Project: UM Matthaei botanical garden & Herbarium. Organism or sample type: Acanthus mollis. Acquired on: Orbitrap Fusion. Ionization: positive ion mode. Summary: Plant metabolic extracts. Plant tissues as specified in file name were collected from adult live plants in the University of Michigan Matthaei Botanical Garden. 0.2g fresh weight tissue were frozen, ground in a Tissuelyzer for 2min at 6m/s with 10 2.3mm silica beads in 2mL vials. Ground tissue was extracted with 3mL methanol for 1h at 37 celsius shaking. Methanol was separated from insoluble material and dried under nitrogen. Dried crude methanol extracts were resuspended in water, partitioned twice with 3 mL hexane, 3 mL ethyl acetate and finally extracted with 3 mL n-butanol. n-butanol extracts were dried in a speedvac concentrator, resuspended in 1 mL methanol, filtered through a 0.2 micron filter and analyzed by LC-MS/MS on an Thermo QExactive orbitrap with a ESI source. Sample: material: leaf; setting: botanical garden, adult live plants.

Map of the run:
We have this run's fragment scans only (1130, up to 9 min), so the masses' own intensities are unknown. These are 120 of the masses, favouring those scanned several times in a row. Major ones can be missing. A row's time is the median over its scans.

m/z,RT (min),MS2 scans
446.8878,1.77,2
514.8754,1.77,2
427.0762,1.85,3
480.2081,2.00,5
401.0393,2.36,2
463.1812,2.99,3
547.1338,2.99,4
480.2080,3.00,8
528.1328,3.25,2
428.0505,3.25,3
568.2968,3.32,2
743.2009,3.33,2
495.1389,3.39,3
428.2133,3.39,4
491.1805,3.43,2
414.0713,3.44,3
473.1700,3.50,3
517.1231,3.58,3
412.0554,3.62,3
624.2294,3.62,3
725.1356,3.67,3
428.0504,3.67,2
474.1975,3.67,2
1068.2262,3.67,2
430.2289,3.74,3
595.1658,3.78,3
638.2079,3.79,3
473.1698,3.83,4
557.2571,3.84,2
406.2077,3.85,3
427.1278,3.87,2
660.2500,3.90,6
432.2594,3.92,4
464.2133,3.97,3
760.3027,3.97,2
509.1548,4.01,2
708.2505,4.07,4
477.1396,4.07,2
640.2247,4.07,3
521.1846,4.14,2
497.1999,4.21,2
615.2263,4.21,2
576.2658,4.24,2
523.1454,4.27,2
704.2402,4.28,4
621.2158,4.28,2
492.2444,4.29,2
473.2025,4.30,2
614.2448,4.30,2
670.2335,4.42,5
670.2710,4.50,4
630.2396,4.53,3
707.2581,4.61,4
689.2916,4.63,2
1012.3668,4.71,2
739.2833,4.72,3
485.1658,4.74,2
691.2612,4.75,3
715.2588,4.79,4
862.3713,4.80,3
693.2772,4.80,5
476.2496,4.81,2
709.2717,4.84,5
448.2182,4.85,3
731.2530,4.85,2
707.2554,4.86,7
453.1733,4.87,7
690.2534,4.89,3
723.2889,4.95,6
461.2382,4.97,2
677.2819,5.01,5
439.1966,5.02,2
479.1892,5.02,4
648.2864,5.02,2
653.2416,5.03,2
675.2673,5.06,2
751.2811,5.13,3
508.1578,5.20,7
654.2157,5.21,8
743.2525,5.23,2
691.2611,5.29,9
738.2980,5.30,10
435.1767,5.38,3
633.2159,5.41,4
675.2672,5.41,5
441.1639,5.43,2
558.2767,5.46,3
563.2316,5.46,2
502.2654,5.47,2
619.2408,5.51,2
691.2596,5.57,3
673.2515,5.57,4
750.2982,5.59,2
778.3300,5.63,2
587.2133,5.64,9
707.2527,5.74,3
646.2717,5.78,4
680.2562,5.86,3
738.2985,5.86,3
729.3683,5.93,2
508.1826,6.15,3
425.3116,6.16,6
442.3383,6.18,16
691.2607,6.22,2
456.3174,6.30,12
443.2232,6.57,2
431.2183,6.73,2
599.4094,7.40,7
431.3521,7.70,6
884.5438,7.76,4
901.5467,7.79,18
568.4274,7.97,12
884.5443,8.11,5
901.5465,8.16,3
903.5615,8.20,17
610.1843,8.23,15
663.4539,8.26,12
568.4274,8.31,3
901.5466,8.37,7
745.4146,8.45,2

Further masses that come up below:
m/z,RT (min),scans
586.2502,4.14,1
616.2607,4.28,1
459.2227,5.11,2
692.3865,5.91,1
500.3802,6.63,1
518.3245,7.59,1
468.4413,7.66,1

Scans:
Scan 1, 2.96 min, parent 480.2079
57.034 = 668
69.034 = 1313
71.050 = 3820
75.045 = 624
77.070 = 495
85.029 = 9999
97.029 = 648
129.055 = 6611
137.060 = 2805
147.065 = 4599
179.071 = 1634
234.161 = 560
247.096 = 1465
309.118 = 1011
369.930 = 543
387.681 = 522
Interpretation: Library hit: Verbasoside; C20H30O12; [M+NH4]+; CC1OC(OC2C(O)C(CO)OC(OCCc3ccc(O)c(O)c3)C2O)C(O)C(O)C1O. Isomers are not excluded.
Annotated peaks:
- 69.034 C4H5O+
- 71.050 C4H7O+
- 75.045 C3H7O2+
- 85.029 C4H5O2+
- 97.029 C5H5O2+
- 129.055 C6H9O3+
- 137.060 C8H9O2+
- 147.065 C6H11O4+
- 179.071 C10H11O3+
- 247.096 C14H15O4+

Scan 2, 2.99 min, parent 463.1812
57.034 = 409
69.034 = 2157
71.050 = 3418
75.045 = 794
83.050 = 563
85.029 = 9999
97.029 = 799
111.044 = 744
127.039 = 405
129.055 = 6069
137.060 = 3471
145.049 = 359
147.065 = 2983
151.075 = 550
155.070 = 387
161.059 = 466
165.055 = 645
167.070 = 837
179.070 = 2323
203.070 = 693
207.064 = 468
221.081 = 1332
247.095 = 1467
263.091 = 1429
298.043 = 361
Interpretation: Elutes with scan 1, and the two masses fit one molecule, C20H30O12, as [M+NH4]+ there and [M+H]+ here. From this scan alone: [M+H]+ of C20H30O12; probably Forsythoside E, CC1OC(OCC2OC(OCCc3ccc(O)c(O)c3)C(O)C(O)C2O)C(O)C(O)C1O or a near isomer. (p = 0.86). Likely class: Organooxygen compounds.
Annotated peaks:
- 57.034 C3H5O+
- 69.034 C4H5O+
- 71.050 C4H7O+
- 75.045 C3H7O2+
- 83.050 C5H7O+
- 85.029 C4H5O2+
- 97.029 C5H5O2+
- 111.044 C6H7O2+
- 127.039 C6H7O3+
- 129.055 C6H9O3+
- 137.060 C8H9O2+
- 147.065 C6H11O4+
- 151.075 C9H11O2+
- 161.059 C10H9O2+
- 165.055 C9H9O3+
- 167.070 C9H11O3+
- 179.070 C10H11O3+
- 203.070 C12H11O3+
- 221.081 C12H13O4+

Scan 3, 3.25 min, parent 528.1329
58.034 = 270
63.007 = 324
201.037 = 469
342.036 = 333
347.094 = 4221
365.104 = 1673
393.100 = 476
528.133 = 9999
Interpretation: [M+Na]+ of C20H27NO14; probably DIBOA + O-Hex-Hex, O=C1C(OC2OC(CO)C(OC3OC(CO)C(O)C(O)C3O)C(O)C2O)Oc2ccccc2N1O or a near isomer. (p = 0.86). Likely class: Benzoxazines.
Candidates for C20H27NO14 [M+Na]+, with the chance of each:
- DIBOA + O-Hex-Hex, O=C1C(OC2OC(CO)C(OC3OC(CO)C(O)C(O)C3O)C(O)C2O)Oc2ccccc2N1O (0.21)
- O=C1C(OC2OC(COC3OC(CO)C(O)C(O)C3O)C(O)C(O)C2O)Oc2ccccc2N1O (in silico) (0.04)
- other (0.75)
Annotated peaks:
- 63.007 CH3O3+
- 201.037 C6H10NaO6+
- 347.094 C12H20NaO10+
- 393.100 C13H22NaO12+
- 528.133 precursor

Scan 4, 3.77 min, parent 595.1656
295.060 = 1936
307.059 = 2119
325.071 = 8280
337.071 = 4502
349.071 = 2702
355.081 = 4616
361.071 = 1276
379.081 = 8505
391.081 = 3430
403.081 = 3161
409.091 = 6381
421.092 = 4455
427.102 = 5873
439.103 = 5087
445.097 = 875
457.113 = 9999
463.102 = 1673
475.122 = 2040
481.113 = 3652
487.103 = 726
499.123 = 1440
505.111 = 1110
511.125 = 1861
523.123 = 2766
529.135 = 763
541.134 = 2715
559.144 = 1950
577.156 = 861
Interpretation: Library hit: Vicenin 2; C27H30O15; [M+H]+; O=c1cc(-c2ccc(O)cc2)oc2c(C3OC(CO)C(O)C(O)C3O)c(O)c(C3OC(CO)C(O)C(O)C3O)c(O)c12. Belongs to Phenylpropanoids and polyketides / Flavonoids.
Annotated peaks:
- 295.060 C17H11O5+
- 325.071 C18H13O6+
- 337.071 C19H13O6+
- 355.081 C19H15O7+
- 427.102 C22H19O9+
- 457.113 C23H21O10+
- 463.102 C25H19O9+
- 481.113 C25H21O10+
- 499.123 C25H23O11+
- 511.125 C26H23O11+
- 523.123 C27H23O11+
- 541.134 C27H25O12+ (loss of 3 H2O)
- 559.144 C27H27O13+ (loss of 2 H2O)

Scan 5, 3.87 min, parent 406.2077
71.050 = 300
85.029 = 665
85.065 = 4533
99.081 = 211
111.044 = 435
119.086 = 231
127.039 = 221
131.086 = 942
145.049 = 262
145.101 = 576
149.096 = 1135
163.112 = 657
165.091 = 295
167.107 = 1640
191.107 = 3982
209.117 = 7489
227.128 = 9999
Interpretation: Neutral formula C18H28O9 ([M+NH4]+); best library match 12:4+3O fatty acyl hexoside, SMILES O=C(O)CC1CCC(=O)C1CC=CCCOC1OC(CO)C(O)C(O)C1O. Stereochemistry is not determined.
Annotated peaks:
- 71.050 C4H7O+
- 85.029 C4H5O2+
- 85.065 C5H9O+
- 99.081 C6H11O+
- 111.044 C6H7O2+
- 127.039 C6H7O3+
- 131.086 C10H11+
- 145.049 C6H9O4+
- 145.101 C11H13+
- 149.096 C10H13O+
- 163.112 C11H15O+
- 165.091 C10H13O2+
- 167.107 C10H15O2+
- 191.107 C12H15O2+
- 209.117 C12H17O3+
- 227.128 C12H19O4+

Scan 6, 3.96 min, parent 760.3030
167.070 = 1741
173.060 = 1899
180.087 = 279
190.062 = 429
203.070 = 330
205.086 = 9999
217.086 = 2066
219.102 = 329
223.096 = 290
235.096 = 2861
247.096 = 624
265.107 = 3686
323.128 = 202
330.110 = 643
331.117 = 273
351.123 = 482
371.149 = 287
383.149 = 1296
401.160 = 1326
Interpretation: Eleutheroside E, C34H46O18, [M+NH4]+, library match (level 2). SMILES COc1cc(C2OCC3C(c4cc(OC)c(OC5OC(CO)C(O)C(O)C5O)c(OC)c4)OCC23)cc(OC)c1OC1OC(CO)C(O)C(O)C1O Isomers are not excluded.
Annotated peaks:
- 167.070 C9H11O3+
- 173.060 C11H9O2+
- 203.070 C12H11O3+
- 205.086 C12H13O3+
- 217.086 C13H13O3+
- 219.102 C13H15O3+
- 235.096 C13H15O4+
- 247.096 C14H15O4+
- 265.107 C14H17O5+
- 323.128 C20H19O4+
- 351.123 C21H19O5+
- 371.149 C21H23O6+
- 383.149 C22H23O6+
- 401.160 C22H25O7+

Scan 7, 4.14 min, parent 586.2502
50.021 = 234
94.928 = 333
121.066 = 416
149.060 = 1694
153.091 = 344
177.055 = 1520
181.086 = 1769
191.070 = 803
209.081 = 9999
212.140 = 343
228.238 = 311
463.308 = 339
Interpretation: [M+NH4]+ of C27H36O13; a weak lead is Citrusin B, COc1cc(C(O)C(CO)Oc2c(OC)cc(C=CCO)cc2OC)ccc1OC1OC(CO)C(O)C(O)C1O or something close to it. (p = 0.52).
Candidates for C27H36O13 [M+NH4]+, with the chance of each:
- Citrusin B, COc1cc(C(O)C(CO)Oc2c(OC)cc(C=CCO)cc2OC)ccc1OC1OC(CO)C(O)C(O)C1O (0.30)
- Guaiacylglycerol beta-sinapyl ether 7-O-glucoside, COc1cc(C(OC2OC(CO)C(O)C(O)C2O)C(CO)Oc2c(OC)cc(C=CCO)cc2OC)ccc1O (0.11)
- COc1cc(C(O)C(CO)Oc2c(OC)cc(C=CCOC3OC(CO)C(O)C(O)C3O)cc2OC)ccc1O (0.03)
- other (0.56)
Annotated peaks:
- 121.066 C8H9O+
- 149.060 C9H9O2+
- 177.055 C10H9O3+
- 181.086 C10H13O3+
- 191.070 C11H11O3+
- 209.081 C11H13O4+

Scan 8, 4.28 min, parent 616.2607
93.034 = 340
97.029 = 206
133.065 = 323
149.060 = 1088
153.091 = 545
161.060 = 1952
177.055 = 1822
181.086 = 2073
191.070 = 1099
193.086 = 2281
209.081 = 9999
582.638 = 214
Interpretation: [M+NH4]+ of C28H38O14; a weak lead is COc1cc(C=CCO)cc(OC)c1OC(CO)C(O)c1cc(OC)c(OC2OC(CO)C(O)C(O)C2O)c(OC)c1 or something close to it. (p = 0.52).
Candidates for C28H38O14 [M+NH4]+, with the chance of each:
- COc1cc(C=CCO)cc(OC)c1OC(CO)C(O)c1cc(OC)c(OC2OC(CO)C(O)C(O)C2O)c(OC)c1 (0.11)
- COc1cc(C(O)C(COC2OC(CO)C(O)C(O)C2O)Oc2c(OC)cc(C=CCO)cc2OC)cc(OC)c1O (0.09)
- COc1cc(C(O)C(CO)Oc2c(OC)cc(C=CCOC3OC(CO)C(O)C(O)C3O)cc2OC)cc(OC)c1O (0.04)
- COc1cc(C(O)C(COC2C(O)OC(CO)C(O)C2O)Oc2c(OC)cc(C=CCO)cc2OC)cc(OC)c1O (0.03)
- other (0.73)
Annotated peaks:
- 149.060 C9H9O2+
- 153.091 C9H13O2+
- 161.060 C10H9O2+
- 177.055 C10H9O3+
- 181.086 C10H13O3+
- 191.070 C11H11O3+
- 193.086 C11H13O3+
- 209.081 C11H13O4+

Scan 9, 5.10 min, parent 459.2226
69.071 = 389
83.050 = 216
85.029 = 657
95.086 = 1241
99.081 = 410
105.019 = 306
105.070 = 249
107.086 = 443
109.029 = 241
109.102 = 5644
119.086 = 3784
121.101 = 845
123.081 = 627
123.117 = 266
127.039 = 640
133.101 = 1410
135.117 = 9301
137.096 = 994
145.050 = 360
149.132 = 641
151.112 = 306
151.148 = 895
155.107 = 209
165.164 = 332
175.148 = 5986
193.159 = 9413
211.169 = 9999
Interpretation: [M+H]+ of C22H34O10; a weak lead is CC1=CC(=O)CC(C)(C)C1CCC(C)OC1OC(COC(=O)CC(=O)O)C(O)C(O)C1O or something close to it. (p = 0.70). Likely class: Fatty Acyls.
Annotated peaks:
- 85.029 C4H5O2+
- 95.086 C7H11+
- 99.081 C6H11O+
- 107.086 C8H11+
- 109.102 C8H13+
- 119.086 C9H11+
- 121.101 C9H13+
- 123.081 C8H11O+
- 127.039 C6H7O3+
- 133.101 C10H13+
- 135.117 C10H15+
- 137.096 C9H13O+
- 149.132 C11H17+
- 151.148 C11H19+
- 175.148 C13H19+
- 193.159 C13H21O+
- 211.169 C13H23O2+

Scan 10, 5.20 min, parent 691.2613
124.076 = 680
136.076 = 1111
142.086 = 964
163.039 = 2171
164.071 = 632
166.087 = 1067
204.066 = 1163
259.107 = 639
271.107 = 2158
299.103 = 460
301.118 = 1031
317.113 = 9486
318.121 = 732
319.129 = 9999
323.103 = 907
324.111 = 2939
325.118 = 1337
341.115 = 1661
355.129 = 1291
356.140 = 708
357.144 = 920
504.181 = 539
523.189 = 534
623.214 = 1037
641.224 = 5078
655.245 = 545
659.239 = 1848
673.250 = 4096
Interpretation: Likely formula C35H38N4O11 ([M+H]+, ion C35H39N4O11+). (p = 0.96). Likely class: Tetrapyrroles and derivatives.
Annotated peaks:
- 124.076 C7H10NO+
- 136.076 C8H10NO+
- 142.086 C7H12NO2+
- 163.039 C9H7O3+
- 164.071 C9H10NO2+
- 166.087 C9H12NO2+
- 204.066 C11H10NO3+
- 259.107 C14H15N2O3+
- 271.107 C15H15N2O3+
- 299.103 C16H15N2O4+
- 317.113 C16H17N2O5+
- 319.129 C16H19N2O5+
- 323.103 C18H15N2O4+
- 324.111 C18H16N2O4+•
- 325.118 C18H17N2O4+
- 341.115 C18H17N2O5+
- 355.129 C19H19N2O5+
- 356.140 C22H18N3O2+
- 357.144 C19H21N2O5+
- 504.181 C32H26NO5+
- 623.214 C34H31N4O8+
- 641.224 C34H33N4O9+
- 673.250 C35H37N4O10+ (loss of H2O)

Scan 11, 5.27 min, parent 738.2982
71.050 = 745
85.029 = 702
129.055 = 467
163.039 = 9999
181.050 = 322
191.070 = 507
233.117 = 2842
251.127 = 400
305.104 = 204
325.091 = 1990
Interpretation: Likely formula C35H44O16 ([M+NH4]+, ion C35H48NO16+). (p = 0.93).
Annotated peaks:
- 71.050 C4H7O+
- 85.029 C4H5O2+
- 129.055 C6H9O3+
- 163.039 C9H7O3+
- 191.070 C11H11O3+
- 233.117 C14H17O3+
- 325.091 C15H17O8+

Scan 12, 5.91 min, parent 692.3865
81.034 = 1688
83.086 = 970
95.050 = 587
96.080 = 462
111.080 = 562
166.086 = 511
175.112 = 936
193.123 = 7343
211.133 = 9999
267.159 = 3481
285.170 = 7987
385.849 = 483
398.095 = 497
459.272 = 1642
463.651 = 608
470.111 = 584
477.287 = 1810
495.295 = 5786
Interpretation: Probably MGDG 24:4;O4, C33H54O14, as [M+NH4]+. (p = 0.80).
Annotated peaks:
- 81.034 C5H5O+
- 83.086 C6H11+
- 95.050 C6H7O+
- 111.080 C7H11O+
- 166.086 C9H12NO2+
- 175.112 C12H15O+
- 193.123 C12H17O2+
- 211.133 C12H19O3+
- 267.159 C15H23O4+
- 285.170 C15H25O5+
- 398.095 C13H20NO13+
- 495.295 C27H43O8+

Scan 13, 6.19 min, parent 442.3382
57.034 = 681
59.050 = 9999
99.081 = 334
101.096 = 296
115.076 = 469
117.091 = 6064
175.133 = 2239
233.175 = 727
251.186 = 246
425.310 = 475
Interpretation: [M+NH4]+ of C21H44O8, probably PPG (7), CC(O)COC(C)COC(C)COC(C)COC(C)COC(C)COC(C)CO. (p = 0.86). Likely class: Organooxygen compounds.
Candidates for C21H44O8 [M+NH4]+, with the chance of each:
- PPG (7), CC(O)COC(C)COC(C)COC(C)COC(C)COC(C)COC(C)CO (0.86)
- CC(O)COCC(C)OCC(C)OCC(C)OCC(C)OCC(C)OCC(C)O (0.03)
- other (0.11)
Annotated peaks:
- 57.034 C3H5O+
- 59.050 C3H7O+
- 115.076 C6H11O2+
- 117.091 C6H13O2+
- 175.133 C9H19O3+
- 233.175 C12H25O4+
- 425.310 C21H45O8+ (loss of NH3)

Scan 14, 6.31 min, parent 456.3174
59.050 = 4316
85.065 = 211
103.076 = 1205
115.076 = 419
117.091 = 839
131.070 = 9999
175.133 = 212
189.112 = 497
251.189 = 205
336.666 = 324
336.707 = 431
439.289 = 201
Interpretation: Likely formula C21H42O9 ([M+NH4]+, ion C21H46NO9+). (p = 0.99). Likely class: Organooxygen compounds.
Candidates for C21H42O9 [M+NH4]+, with the chance of each:
- CC(O)COC(C)COC(C)COC(C)COC(C)COC(C)COC(C)C(=O)O (in silico) (0.15)
- CC(O)COC(C)COC(C)COC(C)COC(C)COC(C)COCCC(=O)O (0.05)
- other (0.80)
Annotated peaks:
- 59.050 C3H7O+
- 103.076 C5H11O2+
- 115.076 C6H11O2+
- 117.091 C6H13O2+
- 131.070 C6H11O3+
- 189.112 C9H17O4+

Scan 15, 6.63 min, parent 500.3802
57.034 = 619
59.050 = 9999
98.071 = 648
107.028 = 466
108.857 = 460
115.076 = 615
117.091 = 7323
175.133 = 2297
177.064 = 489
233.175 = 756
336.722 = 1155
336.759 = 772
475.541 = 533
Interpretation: [M+NH4]+ of C24H50O9, probably PPG (8), CC(O)COC(C)COC(C)COC(C)COC(C)COC(C)COC(C)COC(C)CO. (p = 0.71).
Candidates for C24H50O9 [M+NH4]+, with the chance of each:
- PPG (8), CC(O)COC(C)COC(C)COC(C)COC(C)COC(C)COC(C)COC(C)CO (0.71)
- CC(O)COC(C)COC(C)COC(C)COCC(C)OCC(C)OCC(C)OCC(C)O (0.06)
- other (0.23)
Annotated peaks:
- 57.034 C3H5O+
- 59.050 C3H7O+
- 115.076 C6H11O2+
- 117.091 C6H13O2+
- 175.133 C9H19O3+
- 233.175 C12H25O4+

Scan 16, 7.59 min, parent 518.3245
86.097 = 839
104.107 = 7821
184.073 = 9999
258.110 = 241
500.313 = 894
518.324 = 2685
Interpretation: Lipid: LPC 18:3 (C26H48NO7P, [M+H]+). The chain is known only by its carbons and double bonds.
Annotated peaks:
- 86.097 C5H12N+
- 104.107 C5H14NO+
- 184.073 C5H15NO4P+
- 500.313 C26H47NO6P+ (loss of H2O)
- 518.324 precursor

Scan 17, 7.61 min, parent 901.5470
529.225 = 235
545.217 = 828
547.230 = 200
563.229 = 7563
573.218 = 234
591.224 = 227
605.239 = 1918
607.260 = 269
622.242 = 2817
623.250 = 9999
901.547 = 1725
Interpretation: [M+H]+ of C55H72N4O7; a weak lead is C=CC1=C(C)C2=NC1=CC1=NC(=C(CC)C1=CO)C=c1[nH]c3c(c1C)C(=O)C(O)(C(=O)OC)C=3C1=NC(=C2)C(C)C1CCC(=O)OCC=C(C)CCCC(C)CCCC(C)CCCC(C)C or something close to it. (p = 0.51).
Annotated peaks:
- 563.229 C33H31N4O5+
- 605.239 C35H33N4O6+
- 622.242 C35H34N4O7+•
- 623.250 C35H35N4O7+
- 901.547 precursor

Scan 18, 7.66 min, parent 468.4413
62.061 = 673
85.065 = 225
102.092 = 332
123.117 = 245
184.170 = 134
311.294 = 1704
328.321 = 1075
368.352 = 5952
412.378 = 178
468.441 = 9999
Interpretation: [M+H]+ of C29H57NO3; probably CCCCCCCCCCCCCCCCCC(=O)OCCN1C(C)(C)CC(O)CC1(C)C or a near isomer. (p = 0.71). Likely class: Fatty Acyls.
Annotated peaks:
- 62.061 C2H8NO+
- 102.092 C5H12NO+
- 123.117 C9H15+
- 311.294 C20H39O2+
- 328.321 C20H42NO2+
- 368.352 C23H46NO2+
- 468.441 precursor

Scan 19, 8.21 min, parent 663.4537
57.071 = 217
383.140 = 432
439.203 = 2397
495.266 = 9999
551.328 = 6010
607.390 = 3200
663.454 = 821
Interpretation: Level 2: Tris(2,4-di-tert-butylphenyl)phosphate | C42H63O4P | [M+H]+ | c1cc(C(C)(C)C)cc(C(C)(C)C)c1OP(=O)(Oc1ccc(C(C)(C)C)cc1C(C)(C)C)Oc1ccc(C(C)(C)C)cc1C(C)(C)C Regioisomers cannot be ruled out by MS2. Compound class: Organic acids and derivatives / Organic phosphoric acids and derivatives.
Annotated peaks:
- 383.140 C22H24O4P+
- 439.203 C26H32O4P+
- 495.266 C30H40O4P+
- 551.328 C34H48O4P+
- 607.390 C38H56O4P+ (loss of C4H8)
- 663.454 precursor

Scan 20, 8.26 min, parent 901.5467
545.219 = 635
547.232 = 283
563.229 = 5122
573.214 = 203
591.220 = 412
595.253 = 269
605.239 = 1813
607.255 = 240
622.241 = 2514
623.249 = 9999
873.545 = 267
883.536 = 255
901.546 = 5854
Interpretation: [M+H]+ of C55H72N4O7; a weak lead is C=CC1=C(C)C2=NC1=CC1=NC(=C(CC)C1=CO)C=c1[nH]c3c(c1C)C(=O)C(O)(C(=O)OC)C=3C1=NC(=C2)C(C)C1CCC(=O)OCC=C(C)CCCC(C)CCCC(C)CCCC(C)C or something close to it. (p = 0.51).
Annotated peaks:
- 545.219 C33H29N4O4+
- 563.229 C33H31N4O5+
- 605.239 C35H33N4O6+
- 623.249 C35H35N4O7+
- 901.546 precursor

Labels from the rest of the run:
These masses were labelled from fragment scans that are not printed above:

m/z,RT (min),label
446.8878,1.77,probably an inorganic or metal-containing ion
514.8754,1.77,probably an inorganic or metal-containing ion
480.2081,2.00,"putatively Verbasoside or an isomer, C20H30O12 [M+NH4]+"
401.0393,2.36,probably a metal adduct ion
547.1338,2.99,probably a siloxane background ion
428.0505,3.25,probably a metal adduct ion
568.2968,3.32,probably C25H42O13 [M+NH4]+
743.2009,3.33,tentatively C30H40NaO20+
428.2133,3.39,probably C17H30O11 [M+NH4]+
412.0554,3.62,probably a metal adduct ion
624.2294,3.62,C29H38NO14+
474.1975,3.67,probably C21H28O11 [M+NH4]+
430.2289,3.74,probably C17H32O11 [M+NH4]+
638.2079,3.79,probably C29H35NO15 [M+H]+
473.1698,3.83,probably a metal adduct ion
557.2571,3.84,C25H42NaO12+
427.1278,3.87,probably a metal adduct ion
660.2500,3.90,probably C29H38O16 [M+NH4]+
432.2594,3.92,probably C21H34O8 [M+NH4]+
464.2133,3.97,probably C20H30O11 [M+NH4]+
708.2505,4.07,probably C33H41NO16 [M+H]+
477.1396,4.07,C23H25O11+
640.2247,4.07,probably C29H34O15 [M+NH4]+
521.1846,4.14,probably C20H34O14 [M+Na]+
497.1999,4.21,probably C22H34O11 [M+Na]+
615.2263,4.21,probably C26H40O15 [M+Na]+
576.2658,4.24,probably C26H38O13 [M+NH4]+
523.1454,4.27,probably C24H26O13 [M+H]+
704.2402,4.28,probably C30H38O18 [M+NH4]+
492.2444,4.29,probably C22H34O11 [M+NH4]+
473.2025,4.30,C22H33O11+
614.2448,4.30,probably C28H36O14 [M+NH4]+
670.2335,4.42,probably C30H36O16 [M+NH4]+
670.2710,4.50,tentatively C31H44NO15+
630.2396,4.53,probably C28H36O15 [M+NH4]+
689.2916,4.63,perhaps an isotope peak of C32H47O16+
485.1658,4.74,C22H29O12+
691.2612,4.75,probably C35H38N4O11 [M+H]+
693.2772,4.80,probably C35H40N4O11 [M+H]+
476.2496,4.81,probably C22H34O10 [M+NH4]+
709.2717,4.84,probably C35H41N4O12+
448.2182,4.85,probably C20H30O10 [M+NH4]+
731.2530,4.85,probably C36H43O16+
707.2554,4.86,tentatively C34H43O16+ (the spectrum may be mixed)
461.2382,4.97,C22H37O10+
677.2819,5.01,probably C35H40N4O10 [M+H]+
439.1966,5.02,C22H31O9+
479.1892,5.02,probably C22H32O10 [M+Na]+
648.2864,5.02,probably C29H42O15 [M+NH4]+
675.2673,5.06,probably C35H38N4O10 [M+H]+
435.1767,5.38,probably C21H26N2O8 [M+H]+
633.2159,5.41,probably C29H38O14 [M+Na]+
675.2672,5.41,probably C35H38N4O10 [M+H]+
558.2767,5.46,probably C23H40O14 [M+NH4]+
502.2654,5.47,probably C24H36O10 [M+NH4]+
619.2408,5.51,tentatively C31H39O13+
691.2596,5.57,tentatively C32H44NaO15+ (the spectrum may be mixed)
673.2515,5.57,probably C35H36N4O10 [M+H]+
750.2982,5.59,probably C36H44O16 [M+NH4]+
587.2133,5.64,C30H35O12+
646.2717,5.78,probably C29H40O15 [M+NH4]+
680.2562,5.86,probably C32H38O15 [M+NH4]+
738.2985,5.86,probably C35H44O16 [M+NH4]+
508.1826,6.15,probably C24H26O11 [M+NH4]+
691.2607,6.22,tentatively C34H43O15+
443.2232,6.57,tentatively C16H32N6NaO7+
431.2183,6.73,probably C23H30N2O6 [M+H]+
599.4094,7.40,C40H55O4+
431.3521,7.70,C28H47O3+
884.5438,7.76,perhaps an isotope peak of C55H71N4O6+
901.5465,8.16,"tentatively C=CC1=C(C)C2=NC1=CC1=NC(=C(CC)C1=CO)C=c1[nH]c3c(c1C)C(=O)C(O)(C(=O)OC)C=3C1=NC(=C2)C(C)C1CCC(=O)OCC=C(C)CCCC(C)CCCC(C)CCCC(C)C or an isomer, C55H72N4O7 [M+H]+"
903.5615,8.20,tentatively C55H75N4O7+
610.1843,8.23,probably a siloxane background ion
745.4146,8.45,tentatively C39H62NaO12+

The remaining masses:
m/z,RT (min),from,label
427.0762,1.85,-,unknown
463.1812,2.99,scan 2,"likely Forsythoside E or an isomer, C20H30O12 [M+H]+"
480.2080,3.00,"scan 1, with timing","putatively Verbasoside or an isomer, C20H30O12 [M+NH4]+, though it may just be [M+NH4]+ of the molecule that gives 463.1812 (likely Forsythoside E or an isomer)"
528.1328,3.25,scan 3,"likely DIBOA + O-Hex-Hex or an isomer, C20H27NO14 [M+Na]+"
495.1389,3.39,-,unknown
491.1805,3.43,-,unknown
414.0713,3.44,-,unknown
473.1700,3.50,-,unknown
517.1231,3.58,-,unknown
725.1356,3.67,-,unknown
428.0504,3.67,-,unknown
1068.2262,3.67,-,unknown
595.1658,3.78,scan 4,"putatively Vicenin 2, C27H30O15 [M+H]+"
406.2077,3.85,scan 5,"putatively 12:4+3O fatty acyl hexoside or an isomer, C18H28O9 [M+NH4]+"
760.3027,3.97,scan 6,"putatively Eleutheroside E or an isomer, C34H46O18 [M+NH4]+"
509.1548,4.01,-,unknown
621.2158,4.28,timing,probably [M+Na]+ of the molecule that gives 616.2607 (C28H38O14)
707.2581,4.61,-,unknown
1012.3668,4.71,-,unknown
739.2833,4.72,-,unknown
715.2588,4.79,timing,probably [M+Na]+ of the molecule that gives 693.2772 (C35H40N4O11)
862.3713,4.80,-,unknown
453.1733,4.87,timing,probably [M+Na]+ of the molecule that gives 448.2182 (C20H30O10)
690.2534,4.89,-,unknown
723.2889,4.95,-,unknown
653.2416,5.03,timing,probably [M+Na]+ of the molecule that gives 648.2864 (C29H42O15)
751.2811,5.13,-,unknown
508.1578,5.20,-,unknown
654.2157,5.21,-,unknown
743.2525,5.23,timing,probably [M+Na]+ of the molecule that gives 738.2980 (C35H44O16)
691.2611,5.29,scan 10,probably C35H38N4O11 [M+H]+
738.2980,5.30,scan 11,probably C35H44O16 [M+NH4]+
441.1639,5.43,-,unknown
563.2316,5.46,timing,probably [M+Na]+ of the molecule that gives 558.2767 (C23H40O14)
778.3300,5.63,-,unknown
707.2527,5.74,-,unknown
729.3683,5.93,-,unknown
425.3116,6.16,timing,"probably [M+H]+ of the molecule that gives 442.3383 (likely PPG (7)), usually a lab contaminant"
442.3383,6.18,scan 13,"likely PPG (7), C21H44O8 [M+NH4]+, usually a lab contaminant"
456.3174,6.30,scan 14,probably C21H42O9 [M+NH4]+
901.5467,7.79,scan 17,"tentatively C=CC1=C(C)C2=NC1=CC1=NC(=C(CC)C1=CO)C=c1[nH]c3c(c1C)C(=O)C(O)(C(=O)OC)C=3C1=NC(=C2)C(C)C1CCC(=O)OCC=C(C)CCCC(C)CCCC(C)CCCC(C)C or an isomer, C55H72N4O7 [M+H]+"
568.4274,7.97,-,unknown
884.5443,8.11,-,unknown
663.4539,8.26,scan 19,"putatively Tris(2,4-di-tert-butylphenyl)phosphate, C42H63O4P [M+H]+, usually a lab contaminant"
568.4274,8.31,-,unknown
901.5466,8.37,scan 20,"tentatively C=CC1=C(C)C2=NC1=CC1=NC(=C(CC)C1=CO)C=c1[nH]c3c(c1C)C(=O)C(O)(C(=O)OC)C=3C1=NC(=C2)C(C)C1CCC(=O)OCC=C(C)CCCC(C)CCCC(C)CCCC(C)C or an isomer, C55H72N4O7 [M+H]+"
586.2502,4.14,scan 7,"tentatively Citrusin B or an isomer, C27H36O13 [M+NH4]+"
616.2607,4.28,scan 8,"tentatively COc1cc(C=CCO)cc(OC)c1OC(CO)C(O)c1cc(OC)c(OC2OC(CO)C(O)C(O)C2O)c(OC)c1 or an isomer, C28H38O14 [M+NH4]+"
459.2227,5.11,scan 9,"tentatively CC1=CC(=O)CC(C)(C)C1CCC(C)OC1OC(COC(=O)CC(=O)O)C(O)C(O)C1O or an isomer, C22H34O10 [M+H]+"
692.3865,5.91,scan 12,"likely MGDG 24:4;O4, C33H54O14 [M+NH4]+"
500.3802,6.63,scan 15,"likely PPG (8), C24H50O9 [M+NH4]+, usually a lab contaminant"
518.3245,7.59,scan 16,"LPC 18:3, C26H48NO7P [M+H]+"
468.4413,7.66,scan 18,"likely CCCCCCCCCCCCCCCCCC(=O)OCCN1C(C)(C)CC(O)CC1(C)C or an isomer, C29H57NO3 [M+H]+, usually a lab contaminant"

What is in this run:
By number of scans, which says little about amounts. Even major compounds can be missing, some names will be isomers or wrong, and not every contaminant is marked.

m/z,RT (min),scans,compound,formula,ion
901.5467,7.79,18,tentatively C=CC1=C(C)C2=NC1=CC1=NC(=C(CC)C1=CO)C=c1[nH]c3c(c1C)C(=O)C(O)(C(=O)OC)C=3C1=NC(=C2)C(C)C1CCC(=O)OCC=C(C)CCCC(C)CCCC(C)CCCC(C)C or an isomer,C55H72N4O7,[M+H]+
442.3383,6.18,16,"likely PPG (7), usually a lab contaminant",C21H44O8,[M+NH4]+
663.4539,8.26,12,"putatively Tris(2,4-di-tert-butylphenyl)phosphate, usually a lab contaminant",C42H63O4P,[M+H]+
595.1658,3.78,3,putatively Vicenin 2,C27H30O15,[M+H]+
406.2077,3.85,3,putatively 12:4+3O fatty acyl hexoside or an isomer,C18H28O9,[M+NH4]+
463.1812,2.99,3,likely Forsythoside E or an isomer,C20H30O12,[M+H]+
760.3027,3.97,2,putatively Eleutheroside E or an isomer,C34H46O18,[M+NH4]+
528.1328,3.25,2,likely DIBOA + O-Hex-Hex or an isomer,C20H27NO14,[M+Na]+
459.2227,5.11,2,tentatively CC1=CC(=O)CC(C)(C)C1CCC(C)OC1OC(COC(=O)CC(=O)O)C(O)C(O)C1O or an isomer,C22H34O10,[M+H]+
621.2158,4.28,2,tentatively COc1cc(C=CCO)cc(OC)c1OC(CO)C(O)c1cc(OC)c(OC2OC(CO)C(O)C(O)C2O)c(OC)c1 or an isomer,C28H38O14,probably [M+Na]+
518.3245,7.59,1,LPC 18:3,C26H48NO7P,[M+H]+
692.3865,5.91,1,likely MGDG 24:4;O4,C33H54O14,[M+NH4]+
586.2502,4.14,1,tentatively Citrusin B or an isomer,C27H36O13,[M+NH4]+
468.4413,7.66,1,"likely CCCCCCCCCCCCCCCCCC(=O)OCCN1C(C)(C)CC(O)CC1(C)C or an isomer, usually a lab contaminant",C29H57NO3,[M+H]+
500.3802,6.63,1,"likely PPG (8), usually a lab contaminant",C24H50O9,[M+NH4]+